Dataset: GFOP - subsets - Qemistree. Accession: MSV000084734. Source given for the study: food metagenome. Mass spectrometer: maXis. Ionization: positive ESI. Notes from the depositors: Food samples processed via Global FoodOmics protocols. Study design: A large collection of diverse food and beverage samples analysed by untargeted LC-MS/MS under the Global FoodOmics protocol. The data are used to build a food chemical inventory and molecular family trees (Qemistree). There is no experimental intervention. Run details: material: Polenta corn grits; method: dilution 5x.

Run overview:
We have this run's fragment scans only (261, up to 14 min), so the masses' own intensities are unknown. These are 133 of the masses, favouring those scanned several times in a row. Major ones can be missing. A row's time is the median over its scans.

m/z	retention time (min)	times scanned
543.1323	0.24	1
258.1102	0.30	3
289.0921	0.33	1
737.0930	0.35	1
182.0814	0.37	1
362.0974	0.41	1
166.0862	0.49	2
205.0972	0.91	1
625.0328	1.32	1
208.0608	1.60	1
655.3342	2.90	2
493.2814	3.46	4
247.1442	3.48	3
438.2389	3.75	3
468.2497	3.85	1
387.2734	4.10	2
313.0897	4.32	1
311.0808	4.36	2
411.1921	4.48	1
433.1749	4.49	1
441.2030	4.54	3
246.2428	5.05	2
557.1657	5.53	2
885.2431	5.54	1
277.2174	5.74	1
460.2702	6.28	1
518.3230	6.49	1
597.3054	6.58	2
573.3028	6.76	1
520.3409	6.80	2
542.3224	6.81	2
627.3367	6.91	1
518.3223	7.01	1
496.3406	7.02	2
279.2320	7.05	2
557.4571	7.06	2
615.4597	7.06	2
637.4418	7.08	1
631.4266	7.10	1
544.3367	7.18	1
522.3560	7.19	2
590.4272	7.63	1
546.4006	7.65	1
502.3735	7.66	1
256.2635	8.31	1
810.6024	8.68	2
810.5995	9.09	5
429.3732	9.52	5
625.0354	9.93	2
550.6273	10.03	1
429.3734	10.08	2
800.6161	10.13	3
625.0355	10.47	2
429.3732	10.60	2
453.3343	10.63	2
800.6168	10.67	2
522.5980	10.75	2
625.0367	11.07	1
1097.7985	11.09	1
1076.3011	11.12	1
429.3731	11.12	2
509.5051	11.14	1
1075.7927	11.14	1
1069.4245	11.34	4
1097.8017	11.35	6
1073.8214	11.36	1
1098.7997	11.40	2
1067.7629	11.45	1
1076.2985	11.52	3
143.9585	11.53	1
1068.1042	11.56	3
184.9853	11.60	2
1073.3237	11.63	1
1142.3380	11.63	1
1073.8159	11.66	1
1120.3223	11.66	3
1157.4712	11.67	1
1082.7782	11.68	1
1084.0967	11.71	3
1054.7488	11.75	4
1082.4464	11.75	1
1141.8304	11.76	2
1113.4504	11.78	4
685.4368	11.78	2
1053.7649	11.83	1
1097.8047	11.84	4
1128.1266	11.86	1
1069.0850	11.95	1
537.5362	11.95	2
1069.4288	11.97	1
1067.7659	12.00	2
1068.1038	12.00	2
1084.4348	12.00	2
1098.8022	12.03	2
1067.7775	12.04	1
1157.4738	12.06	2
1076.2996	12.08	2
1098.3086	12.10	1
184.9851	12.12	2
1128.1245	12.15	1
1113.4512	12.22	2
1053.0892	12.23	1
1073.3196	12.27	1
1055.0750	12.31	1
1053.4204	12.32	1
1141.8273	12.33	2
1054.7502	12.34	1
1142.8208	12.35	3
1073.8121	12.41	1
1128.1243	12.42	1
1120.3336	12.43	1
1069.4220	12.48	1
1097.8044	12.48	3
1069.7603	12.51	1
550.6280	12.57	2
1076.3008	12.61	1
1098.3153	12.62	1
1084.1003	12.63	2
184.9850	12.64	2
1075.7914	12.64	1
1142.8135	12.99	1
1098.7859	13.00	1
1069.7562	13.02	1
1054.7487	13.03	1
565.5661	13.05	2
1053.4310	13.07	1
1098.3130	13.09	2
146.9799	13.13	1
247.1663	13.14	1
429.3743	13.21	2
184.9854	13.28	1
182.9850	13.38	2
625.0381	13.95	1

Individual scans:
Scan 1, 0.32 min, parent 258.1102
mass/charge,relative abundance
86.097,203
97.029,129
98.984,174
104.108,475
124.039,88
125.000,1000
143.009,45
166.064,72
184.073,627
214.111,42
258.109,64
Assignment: [M+H]+ of Glycero-3-phosphocholine (C8H20NO6P); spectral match. C[N+](C)(C)CCOP(=O)([O-])OCC(O)CO The isomer LPE O-3:0 (CCCOCC(O)COP(=O)(O)OCCN) fits about as well.
Assigned peaks:
  86.097 C5H12N+
  98.984 H4O4P+
  104.108 C5H14NO+
  125.000 C2H6O4P+
  184.073 C5H15NO4P+ (loss of C3H6O2)
  258.109 C8H21NO6P+ (precursor)

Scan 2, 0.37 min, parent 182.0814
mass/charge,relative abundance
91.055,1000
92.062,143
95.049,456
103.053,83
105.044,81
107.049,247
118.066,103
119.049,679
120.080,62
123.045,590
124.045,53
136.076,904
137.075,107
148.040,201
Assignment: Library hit: Tyrosine; C9H11NO3; [M+H]+; NC(Cc1ccc(O)cc1)C(=O)O.
Assigned peaks:
  91.055 C7H7+ benzyl/tropylium
  95.049 C6H7O+ from *c1ccc(O)cc1
  107.049 C7H7O+ hydroxybenzyl
  119.049 C8H7O+ (loss of CH5NO2)
  123.045 C7H7O2+ (loss of C2H5NO)
  136.076 C8H10NO+ tyrosine immonium

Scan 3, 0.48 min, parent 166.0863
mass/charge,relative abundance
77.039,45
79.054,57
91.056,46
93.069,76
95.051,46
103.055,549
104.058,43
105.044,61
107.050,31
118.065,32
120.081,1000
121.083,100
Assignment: [M+H]+ of Phenylalanine (C9H11NO2); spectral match. NC(Cc1ccccc1)C(=O)O.
Assigned peaks:
  79.054 C6H7+ from *c1ccccc1
  93.069 C7H9+ from *Cc1ccccc1
  103.055 C8H7+ (loss of CH5NO2)
  118.065 C8H8N+ (loss of CH4O2)
  120.081 C8H10N+ phenylalanine immonium

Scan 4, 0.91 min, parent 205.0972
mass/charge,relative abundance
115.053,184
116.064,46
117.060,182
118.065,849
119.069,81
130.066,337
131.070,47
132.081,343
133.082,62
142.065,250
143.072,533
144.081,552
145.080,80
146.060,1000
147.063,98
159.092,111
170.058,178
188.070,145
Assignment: Level 2: Tryptophan | C11H12N2O2 | [M+H]+ | NC(Cc1c[nH]c2ccccc12)C(=O)O.
Assigned peaks:
  118.065 C8H8N+ from *c1c[nH]c2ccccc12
  130.066 C9H8N+ indolylmethyl (quinolinium)
  132.081 C9H10N+ from *Cc1c[nH]c2ccccc12
  142.065 C10H8N+ (loss of CH5NO2)
  143.072 C10H9N+•
  144.081 C10H10N+ (loss of CH3NO2)
  146.060 C9H8NO+ (loss of C2H5NO)
  159.092 C10H11N2+ tryptophan immonium
  188.070 C11H10NO2+ (loss of NH3)

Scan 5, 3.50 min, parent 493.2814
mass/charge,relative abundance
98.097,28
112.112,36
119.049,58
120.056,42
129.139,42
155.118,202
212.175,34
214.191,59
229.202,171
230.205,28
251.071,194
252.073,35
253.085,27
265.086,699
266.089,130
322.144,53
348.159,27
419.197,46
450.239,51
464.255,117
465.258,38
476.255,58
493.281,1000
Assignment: Tentatively O=C1C2c3cc(ccc3OC2c2ccc(O)cc2)C2CC(O)=NCCCN1CCCCNCCCN2 or a related isomer (C28H36N4O4, [M+H]+).
Assigned peaks:
  98.097 C6H12N+
  112.112 C7H14N+
  119.049 C8H7O+
  120.056 C6H6N3+
  129.139 C7H17N2+
  155.118 C8H15N2O+
  212.175 C11H22N3O+
  214.191 C11H24N3O+
  229.202 C11H25N4O+
  251.071 C16H11O3+
  265.086 C17H13O3+
  322.144 C20H20NO3+
  419.197 C25H27N2O4+ (loss of C3H10N2)
  450.239 C26H32N3O4+ (loss of C2H5N)
  464.255 C27H34N3O4+ (loss of CH3N)
  476.255 C28H34N3O4+ (loss of NH3)
  493.281 C28H37N4O4+ (precursor)
Possible structures for C28H36N4O4 [M+H]+ (probability):
  O=C1C2c3cc(ccc3OC2c2ccc(O)cc2)C2CC(O)=NCCCN1CCCCNCCCN2: 0.35
  O=C1CC2NCCCNCCCCN(CCCN1)C(=O)C=Cc1ccc(O)c(c1)Oc1ccc2cc1: 0.12
  O=C1CC2NCCCNCCCCN(CCCN1)C(=O)C1c3c(cccc32)OC1c1ccc(O)cc1: 0.11
  O=C1CC2NCCCCNCCCN(CCCN1)C(=O)C1c3cc2ccc3OC1c1ccc(O)cc1: 0.06
  not listed: 0.36

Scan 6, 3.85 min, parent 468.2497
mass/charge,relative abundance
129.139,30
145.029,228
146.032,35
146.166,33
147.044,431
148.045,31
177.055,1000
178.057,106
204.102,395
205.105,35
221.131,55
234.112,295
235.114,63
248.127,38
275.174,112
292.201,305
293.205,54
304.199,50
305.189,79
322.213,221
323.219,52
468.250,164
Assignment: Tentatively COc1cc(C=CC(=O)NCCCCN(CCCN)C(=O)C=Cc2ccc(O)cc2)ccc1O or a related isomer (C26H33N3O5, [M+H]+). Likely class: Cinnamic acids and derivatives.
Assigned peaks:
  145.029 C9H5O2+
  147.044 C9H7O2+
  177.055 C10H9O3+
  204.102 C12H14NO2+
  234.112 C13H16NO3+
  275.174 C16H23N2O2+
  292.201 C16H26N3O2+
  305.189 C22H25O+
  468.250 C26H34N3O5+ (precursor)
Possible structures for C26H33N3O5 [M+H]+ (probability):
  COc1cc(C=CC(=O)NCCCCN(CCCN)C(=O)C=Cc2ccc(O)cc2)ccc1O: 0.12
  COc1cc(C=CC(=O)NCCCCNCCCNC(=O)C=Cc2ccc(O)cc2)ccc1O: 0.11
  COc1cc(C=CC(=O)N(CCCCN)CCCNC(=O)C=Cc2ccc(O)cc2)ccc1O: 0.10
  COc1cc(C=CC(=O)NCCCNCCCCNC(=O)C=Cc2ccc(O)cc2)ccc1O: 0.05
  not listed: 0.62

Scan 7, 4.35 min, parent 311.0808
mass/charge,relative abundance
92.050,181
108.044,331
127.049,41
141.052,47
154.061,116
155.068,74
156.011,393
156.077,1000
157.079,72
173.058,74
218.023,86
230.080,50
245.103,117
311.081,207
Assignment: [M+H]+ of C12H14N4O4S, probably Sulfadimethoxine, COc1cc(NS(=O)(=O)c2ccc(N)cc2)nc(OC)n1.
Assigned peaks:
  92.050 C6H6N+ from *c1ccc(N)cc1
  108.044 C6H6NO+
  127.049 C5H7N2O2+
  154.061 C6H8N3O2+ from *Nc1cc(OC)nc(OC)n1
  156.011 C6H6NO2S+ from *S(=O)(=O)c1ccc(N)cc1
  156.077 C6H10N3O2+ from *Nc1cc(OC)nc(OC)n1
  218.023 C6H8N3O4S+ from *S(=O)(=O)Nc1cc(OC)nc(OC)n1
  245.103 C12H13N4O2+ (loss of H2O2S)
  311.081 C12H15N4O4S+ (precursor)
Possible structures for C12H14N4O4S [M+H]+ (probability):
  Sulfadimethoxine, COc1cc(NS(=O)(=O)c2ccc(N)cc2)nc(OC)n1: 0.79
  sulphamoprine, COc1cc(OC)nc(NS(=O)(=O)c2ccc(N)cc2)n1: 0.09
  Sulfadoxine, COc1ncnc(NS(=O)(=O)c2ccc(N)cc2)c1OC: 0.05
  not listed: 0.07

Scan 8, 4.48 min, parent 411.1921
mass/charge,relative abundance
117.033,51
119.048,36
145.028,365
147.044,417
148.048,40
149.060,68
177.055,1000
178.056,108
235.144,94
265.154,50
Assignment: [M+H]+ of C23H26N2O5, probably COc1cc(C=CC(=O)NCCCCNC(=O)C=Cc2ccc(O)cc2)ccc1O. Likely class: Cinnamic acids and derivatives.
Assigned peaks:
  117.033 C8H5O+
  145.028 C9H5O2+
  147.044 C9H7O2+ coumaroyl acylium
  149.060 C9H9O2+
  177.055 C10H9O3+ feruloyl acylium
  235.144 C13H19N2O2+ from *NCCCCNC(=O)C=Cc1ccc(O)cc1
  265.154 C14H21N2O3+
Possible structures for C23H26N2O5 [M+H]+ (probability):
  COc1cc(C=CC(=O)NCCCCNC(=O)C=Cc2ccc(O)cc2)ccc1O: 0.73
  Coumaroyl feruloylputrescine, COc1cc(C=CC(=O)N(CCCCN)C(=O)C=Cc2ccc(O)cc2)ccc1O: 0.04
  not listed: 0.23

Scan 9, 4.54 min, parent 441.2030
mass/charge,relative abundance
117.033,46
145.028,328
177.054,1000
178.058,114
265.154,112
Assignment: C24H28N2O6, seen as [M+H]+. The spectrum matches Diferuloyl putrescine, COc1cc(C=CC(=O)NCCCCNC(=O)C=Cc2ccc(O)c(OC)c2)ccc1O (MSI level 2).
Assigned peaks:
  117.033 C8H5O+
  145.028 C9H5O2+
  177.054 C10H9O3+ feruloyl acylium
  265.154 C14H21N2O3+ from *NCCCCNC(=O)C=Cc1ccc(O)c(OC)c1

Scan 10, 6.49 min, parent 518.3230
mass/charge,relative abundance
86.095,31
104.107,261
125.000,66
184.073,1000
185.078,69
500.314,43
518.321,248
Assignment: LPC 18:3, C26H48NO7P, [M+H]+; lysophosphatidylcholine by its class-specific fragments.
Assigned peaks:
  104.107 C5H14NO+
  125.000 C2H6O4P+
  184.073 C5H15NO4P+
  500.314 C26H47NO6P+ (loss of H2O)
  518.321 C26H49NO7P+ (precursor)

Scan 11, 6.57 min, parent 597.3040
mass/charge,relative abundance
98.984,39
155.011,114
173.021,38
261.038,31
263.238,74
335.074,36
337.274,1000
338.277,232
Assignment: Tentatively the lipid LPI 18:2 (C27H49O12P, [M+H]+).
Assigned peaks:
  155.011 C3H8O5P+
  337.274 C21H37O3+

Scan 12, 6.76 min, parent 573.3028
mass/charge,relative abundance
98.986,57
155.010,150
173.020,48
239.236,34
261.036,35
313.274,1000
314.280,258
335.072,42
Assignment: Likely the lipid LPI 16:0 (C25H49O12P, [M+H]+).
Assigned peaks:
  155.010 C3H8O5P+
  173.020 C3H10O6P+
  313.274 C19H37O3+
  335.072 C9H20O11P+

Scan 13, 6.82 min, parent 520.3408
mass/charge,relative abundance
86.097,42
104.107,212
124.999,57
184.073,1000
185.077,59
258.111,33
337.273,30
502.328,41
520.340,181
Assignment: [M+H]+ of LPC 18:2, C26H50NO7P (rule-based lipid annotation).
Assigned peaks:
  86.097 C5H12N+
  104.107 C5H14NO+
  124.999 C2H6O4P+
  184.073 C5H15NO4P+
  502.328 C26H49NO6P+ (loss of H2O)
  520.340 C26H51NO7P+ (precursor)

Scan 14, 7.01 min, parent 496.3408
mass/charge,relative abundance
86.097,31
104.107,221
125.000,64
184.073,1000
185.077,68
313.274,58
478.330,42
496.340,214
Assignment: [M+H]+ of LPC 16:0, C24H50NO7P (rule-based lipid annotation).
Assigned peaks:
  104.107 C5H14NO+
  125.000 C2H6O4P+
  184.073 C5H15NO4P+
  313.274 C19H37O3+
  478.330 C24H49NO6P+ (loss of H2O)
  496.340 C24H51NO7P+ (precursor)

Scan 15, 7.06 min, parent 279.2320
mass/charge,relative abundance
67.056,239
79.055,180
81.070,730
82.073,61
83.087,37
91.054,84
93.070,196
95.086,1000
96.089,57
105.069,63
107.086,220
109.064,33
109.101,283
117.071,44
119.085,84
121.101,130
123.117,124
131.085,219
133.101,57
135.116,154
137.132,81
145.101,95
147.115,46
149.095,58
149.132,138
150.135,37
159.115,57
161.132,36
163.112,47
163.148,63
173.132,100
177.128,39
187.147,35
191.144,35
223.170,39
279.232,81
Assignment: Lipid FA 18:3 (C18H30O2, [M+H]+), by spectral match.
Assigned peaks:
  81.070 C6H9+
  91.054 C7H7+
  93.070 C7H9+
  95.086 C7H11+
  105.069 C8H9+
  107.086 C8H11+
  109.064 C7H9O+
  109.101 C8H13+
  117.071 C9H9+
  119.085 C9H11+
  121.101 C9H13+
  123.117 C9H15+
  131.085 C10H11+
  133.101 C10H13+
  135.116 C10H15+
  137.132 C10H17+
  145.101 C11H13+
  149.095 C10H13O+
  149.132 C11H17+
  161.132 C12H17+
  163.112 C11H15O+
  163.148 C12H19+
  191.144 C13H19O+ (loss of C5H12O)
  223.170 C14H23O2+ (loss of C4H8)
  279.232 C18H31O2+ (precursor)

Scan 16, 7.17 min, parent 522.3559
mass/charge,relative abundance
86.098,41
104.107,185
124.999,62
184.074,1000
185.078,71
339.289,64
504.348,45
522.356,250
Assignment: Lipid: LPC 18:1 (C26H52NO7P, [M+H]+).
Assigned peaks:
  104.107 C5H14NO+
  124.999 C2H6O4P+
  184.074 C5H15NO4P+
  339.289 C21H39O3+
  522.356 C26H53NO7P+ (precursor)

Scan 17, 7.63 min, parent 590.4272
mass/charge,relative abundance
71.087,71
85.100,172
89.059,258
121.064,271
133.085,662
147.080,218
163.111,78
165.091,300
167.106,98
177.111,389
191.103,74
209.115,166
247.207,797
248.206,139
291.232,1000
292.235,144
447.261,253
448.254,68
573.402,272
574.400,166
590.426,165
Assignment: Tentatively CCCCCCCCCc1ccc(OCCOCCOCCOCCOCCOCCOCCOCCO)cc1 or a related isomer (C31H56O9, [M+NH4]+).
Assigned peaks:
  121.064 C8H9O+
  147.080 C10H11O+
  163.111 C11H15O+
  165.091 C10H13O2+
  167.106 C10H15O2+
  247.207 C17H27O+
  291.232 C19H31O2+
  448.254 C21H38NO9+
  573.402 C31H57O9+ (loss of NH3)
  590.426 C31H60NO9+ (precursor)
Possible structures for C31H56O9 [M+NH4]+ (probability):
  CCCCCCC(C)(C)c1ccc(OCCOCCOCCOCCOCCOCCOCCOCCO)cc1: 0.19
  CCCCCCCCCc1ccc(OCCOCCOCCOCCOCCOCCOCCOCCO)cc1: 0.19
  not listed: 0.62

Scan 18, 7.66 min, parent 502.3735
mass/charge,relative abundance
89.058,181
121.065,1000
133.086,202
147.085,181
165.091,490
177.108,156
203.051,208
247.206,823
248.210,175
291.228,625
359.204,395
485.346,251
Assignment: Tentatively CCCCCCCCCc1ccc(OCCOCCOCCOCCOCCOCCO)cc1 or a related isomer (C27H48O7, [M+NH4]+).
Assigned peaks:
  121.065 C8H9O+
  165.091 C10H13O2+
  247.206 C17H27O+
  485.346 C27H49O7+ (loss of NH3)
Possible structures for C27H48O7 [M+NH4]+ (probability):
  CCCCCCCCCc1ccc(OCCOCCOCCOCCOCCOCCO)cc1: 0.37
  CCCCCCC(C)(C)c1ccc(OCCOCCOCCOCCOCCOCCO)cc1: 0.29
  CCC(C)CCC(CC)c1ccc(OCCOCCOCCOCCOCCOCCO)cc1: 0.04
  not listed: 0.30

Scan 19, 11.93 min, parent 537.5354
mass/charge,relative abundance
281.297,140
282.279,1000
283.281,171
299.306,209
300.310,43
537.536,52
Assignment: Tentatively N-[2-(hexadecanoylamino)ethyl]hexadecanamide, CCCCCCCCCCCCCCCC(=O)NCCNC(=O)CCCCCCCCCCCCCCC or a related isomer (C34H68N2O2, [M+H]+).
Assigned peaks:
  282.279 C18H36NO+
  299.306 C18H39N2O+
  537.536 C34H69N2O2+ (precursor)

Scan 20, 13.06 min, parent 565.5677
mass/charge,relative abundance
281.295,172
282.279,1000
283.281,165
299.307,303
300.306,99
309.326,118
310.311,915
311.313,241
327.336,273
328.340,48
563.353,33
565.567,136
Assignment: Likely N-[2-(hexadecanoylamino)ethyl]octadecanamide, CCCCCCCCCCCCCCCCCC(=O)NCCNC(=O)CCCCCCCCCCCCCCC or a close isomer (C36H72N2O2, [M+H]+).
Assigned peaks:
  281.295 C18H37N2+
  282.279 C18H36NO+
  299.307 C18H39N2O+
  309.326 C20H41N2+
  310.311 C20H40NO+
  327.336 C20H43N2O+
  565.567 C36H73N2O2+ (precursor)

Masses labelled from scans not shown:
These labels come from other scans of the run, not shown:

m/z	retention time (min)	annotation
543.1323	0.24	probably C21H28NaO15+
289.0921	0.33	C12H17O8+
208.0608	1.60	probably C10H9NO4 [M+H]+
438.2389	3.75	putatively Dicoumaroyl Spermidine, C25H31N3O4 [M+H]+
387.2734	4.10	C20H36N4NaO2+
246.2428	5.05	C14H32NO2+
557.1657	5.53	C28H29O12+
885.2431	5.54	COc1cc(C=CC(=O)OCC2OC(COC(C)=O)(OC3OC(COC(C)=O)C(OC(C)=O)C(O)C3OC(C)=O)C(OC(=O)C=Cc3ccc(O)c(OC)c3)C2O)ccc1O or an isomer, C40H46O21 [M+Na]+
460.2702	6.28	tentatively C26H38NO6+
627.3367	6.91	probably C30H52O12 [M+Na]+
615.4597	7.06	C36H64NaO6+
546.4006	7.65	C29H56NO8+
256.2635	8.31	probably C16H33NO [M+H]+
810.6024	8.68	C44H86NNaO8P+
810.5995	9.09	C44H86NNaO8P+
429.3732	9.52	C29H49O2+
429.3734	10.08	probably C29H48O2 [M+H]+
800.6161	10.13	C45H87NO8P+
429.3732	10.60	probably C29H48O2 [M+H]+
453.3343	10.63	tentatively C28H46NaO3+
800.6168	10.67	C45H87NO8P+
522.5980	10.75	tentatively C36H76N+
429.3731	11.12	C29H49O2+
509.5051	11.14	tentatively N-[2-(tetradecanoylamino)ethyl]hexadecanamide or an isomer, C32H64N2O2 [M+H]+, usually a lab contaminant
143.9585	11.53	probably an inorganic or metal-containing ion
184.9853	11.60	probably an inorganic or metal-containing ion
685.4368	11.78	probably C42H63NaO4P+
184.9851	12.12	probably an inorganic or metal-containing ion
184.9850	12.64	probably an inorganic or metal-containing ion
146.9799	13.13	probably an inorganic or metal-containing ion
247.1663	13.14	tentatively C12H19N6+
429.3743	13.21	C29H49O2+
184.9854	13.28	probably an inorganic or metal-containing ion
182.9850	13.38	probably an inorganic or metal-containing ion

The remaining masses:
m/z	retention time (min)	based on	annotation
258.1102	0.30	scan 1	putatively Glycero-3-phosphocholine or an isomer, C8H20NO6P [M+H]+
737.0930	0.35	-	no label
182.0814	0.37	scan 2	putatively Tyrosine, C9H11NO3 [M+H]+
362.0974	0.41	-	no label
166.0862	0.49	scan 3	putatively Phenylalanine, C9H11NO2 [M+H]+
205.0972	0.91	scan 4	putatively Tryptophan, C11H12N2O2 [M+H]+
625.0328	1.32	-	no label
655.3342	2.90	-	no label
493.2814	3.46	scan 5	tentatively O=C1C2c3cc(ccc3OC2c2ccc(O)cc2)C2CC(O)=NCCCN1CCCCNCCCN2 or an isomer, C28H36N4O4 [M+H]+
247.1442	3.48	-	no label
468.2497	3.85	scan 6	tentatively COc1cc(C=CC(=O)NCCCCN(CCCN)C(=O)C=Cc2ccc(O)cc2)ccc1O or an isomer, C26H33N3O5 [M+H]+
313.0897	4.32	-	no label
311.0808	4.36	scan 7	likely Sulfadimethoxine, C12H14N4O4S [M+H]+, often an added standard
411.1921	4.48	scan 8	likely COc1cc(C=CC(=O)NCCCCNC(=O)C=Cc2ccc(O)cc2)ccc1O, C23H26N2O5 [M+H]+
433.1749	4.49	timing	probably [M+Na]+ of the molecule that gives 411.1921 (C23H26N2O5)
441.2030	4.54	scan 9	putatively Diferuloyl putrescine, C24H28N2O6 [M+H]+
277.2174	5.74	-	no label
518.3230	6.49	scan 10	LPC 18:3, C26H48NO7P [M+H]+
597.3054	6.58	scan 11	tentatively LPI 18:2, C27H49O12P [M+H]+
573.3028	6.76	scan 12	likely LPI 16:0, C25H49O12P [M+H]+
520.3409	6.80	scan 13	LPC 18:2, C26H50NO7P [M+H]+
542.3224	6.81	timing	probably [M+Na]+ of the molecule that gives 520.3409 (LPC 18:2)
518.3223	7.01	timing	probably [M+Na]+ of the molecule that gives 496.3406 (LPC 16:0)
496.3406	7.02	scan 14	LPC 16:0, C24H50NO7P [M+H]+
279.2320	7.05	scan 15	putatively FA 18:3, C18H30O2 [M+H]+
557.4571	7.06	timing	probably [2M+H]+ of the molecule that gives 279.2320 (putatively FA 18:3)
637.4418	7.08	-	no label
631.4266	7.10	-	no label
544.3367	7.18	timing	probably [M+Na]+ of the molecule that gives 522.3560 (LPC 18:1)
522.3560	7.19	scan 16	LPC 18:1, C26H52NO7P [M+H]+
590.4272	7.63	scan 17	tentatively CCCCCCCCCc1ccc(OCCOCCOCCOCCOCCOCCOCCOCCO)cc1 or an isomer, C31H56O9 [M+NH4]+, usually a lab contaminant
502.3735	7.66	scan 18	tentatively CCCCCCCCCc1ccc(OCCOCCOCCOCCOCCOCCO)cc1 or an isomer, C27H48O7 [M+NH4]+, usually a lab contaminant
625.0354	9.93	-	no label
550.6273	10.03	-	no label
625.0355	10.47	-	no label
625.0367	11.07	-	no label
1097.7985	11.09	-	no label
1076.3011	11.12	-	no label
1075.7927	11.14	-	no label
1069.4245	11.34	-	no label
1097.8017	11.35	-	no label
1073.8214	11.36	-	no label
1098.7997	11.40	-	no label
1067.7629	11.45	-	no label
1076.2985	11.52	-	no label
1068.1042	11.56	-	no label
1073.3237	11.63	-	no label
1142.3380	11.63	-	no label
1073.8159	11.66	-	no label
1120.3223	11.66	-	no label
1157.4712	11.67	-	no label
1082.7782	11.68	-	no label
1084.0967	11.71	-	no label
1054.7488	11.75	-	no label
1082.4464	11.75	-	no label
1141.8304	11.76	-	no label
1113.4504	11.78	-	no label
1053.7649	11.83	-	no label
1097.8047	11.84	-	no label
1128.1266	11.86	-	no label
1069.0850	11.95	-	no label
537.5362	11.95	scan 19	tentatively N-[2-(hexadecanoylamino)ethyl]hexadecanamide or an isomer, C34H68N2O2 [M+H]+, usually a lab contaminant
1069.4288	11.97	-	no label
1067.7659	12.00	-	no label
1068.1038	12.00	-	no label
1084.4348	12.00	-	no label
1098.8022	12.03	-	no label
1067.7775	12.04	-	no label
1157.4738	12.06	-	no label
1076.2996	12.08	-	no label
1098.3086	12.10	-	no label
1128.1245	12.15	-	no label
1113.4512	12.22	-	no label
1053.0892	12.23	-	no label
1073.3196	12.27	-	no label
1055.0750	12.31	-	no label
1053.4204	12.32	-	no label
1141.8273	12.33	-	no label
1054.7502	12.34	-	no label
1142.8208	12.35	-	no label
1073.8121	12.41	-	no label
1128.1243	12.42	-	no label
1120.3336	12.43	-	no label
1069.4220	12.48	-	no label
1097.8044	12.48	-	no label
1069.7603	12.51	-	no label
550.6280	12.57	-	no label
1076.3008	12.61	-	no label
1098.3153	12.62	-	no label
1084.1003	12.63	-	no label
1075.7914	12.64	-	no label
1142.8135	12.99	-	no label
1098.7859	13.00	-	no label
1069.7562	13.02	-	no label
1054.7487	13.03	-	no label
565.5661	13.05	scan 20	likely N-[2-(hexadecanoylamino)ethyl]octadecanamide or an isomer, C36H72N2O2 [M+H]+, usually a lab contaminant
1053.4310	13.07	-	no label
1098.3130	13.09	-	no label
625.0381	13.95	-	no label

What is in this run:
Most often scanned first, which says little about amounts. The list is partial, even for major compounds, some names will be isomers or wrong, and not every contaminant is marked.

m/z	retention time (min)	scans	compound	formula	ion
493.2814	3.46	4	tentatively O=C1C2c3cc(ccc3OC2c2ccc(O)cc2)C2CC(O)=NCCCN1CCCCNCCCN2 or an isomer	C28H36N4O4	[M+H]+
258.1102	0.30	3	putatively Glycero-3-phosphocholine or an isomer	C8H20NO6P	[M+H]+
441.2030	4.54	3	putatively Diferuloyl putrescine	C24H28N2O6	[M+H]+
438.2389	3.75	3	putatively Dicoumaroyl Spermidine	C25H31N3O4	[M+H]+
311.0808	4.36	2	likely Sulfadimethoxine, often an added standard	C12H14N4O4S	[M+H]+
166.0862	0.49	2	putatively Phenylalanine	C9H11NO2	[M+H]+
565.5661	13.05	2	likely N-[2-(hexadecanoylamino)ethyl]octadecanamide or an isomer, usually a lab contaminant	C36H72N2O2	[M+H]+
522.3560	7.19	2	LPC 18:1	C26H52NO7P	[M+H]+
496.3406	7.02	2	LPC 16:0	C24H50NO7P	[M+H]+
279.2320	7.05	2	putatively FA 18:3	C18H30O2	[M+H]+
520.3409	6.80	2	LPC 18:2	C26H50NO7P	[M+H]+
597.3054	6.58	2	tentatively LPI 18:2	C27H49O12P	[M+H]+
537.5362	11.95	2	tentatively N-[2-(hexadecanoylamino)ethyl]hexadecanamide or an isomer, usually a lab contaminant	C34H68N2O2	[M+H]+
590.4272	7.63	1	tentatively CCCCCCCCCc1ccc(OCCOCCOCCOCCOCCOCCOCCOCCO)cc1 or an isomer, usually a lab contaminant	C31H56O9	[M+NH4]+
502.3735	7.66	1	tentatively CCCCCCCCCc1ccc(OCCOCCOCCOCCOCCOCCO)cc1 or an isomer, usually a lab contaminant	C27H48O7	[M+NH4]+
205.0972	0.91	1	putatively Tryptophan	C11H12N2O2	[M+H]+
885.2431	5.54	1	COc1cc(C=CC(=O)OCC2OC(COC(C)=O)(OC3OC(COC(C)=O)C(OC(C)=O)C(O)C3OC(C)=O)C(OC(=O)C=Cc3ccc(O)c(OC)c3)C2O)ccc1O or an isomer	C40H46O21	[M+Na]+
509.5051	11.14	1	tentatively N-[2-(tetradecanoylamino)ethyl]hexadecanamide or an isomer, usually a lab contaminant	C32H64N2O2	[M+H]+
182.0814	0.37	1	putatively Tyrosine	C9H11NO3	[M+H]+
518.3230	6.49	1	LPC 18:3	C26H48NO7P	[M+H]+
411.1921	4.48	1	likely COc1cc(C=CC(=O)NCCCCNC(=O)C=Cc2ccc(O)cc2)ccc1O	C23H26N2O5	[M+H]+
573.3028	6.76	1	likely LPI 16:0	C25H49O12P	[M+H]+
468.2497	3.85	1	tentatively COc1cc(C=CC(=O)NCCCCN(CCCN)C(=O)C=Cc2ccc(O)cc2)ccc1O or an isomer	C26H33N3O5	[M+H]+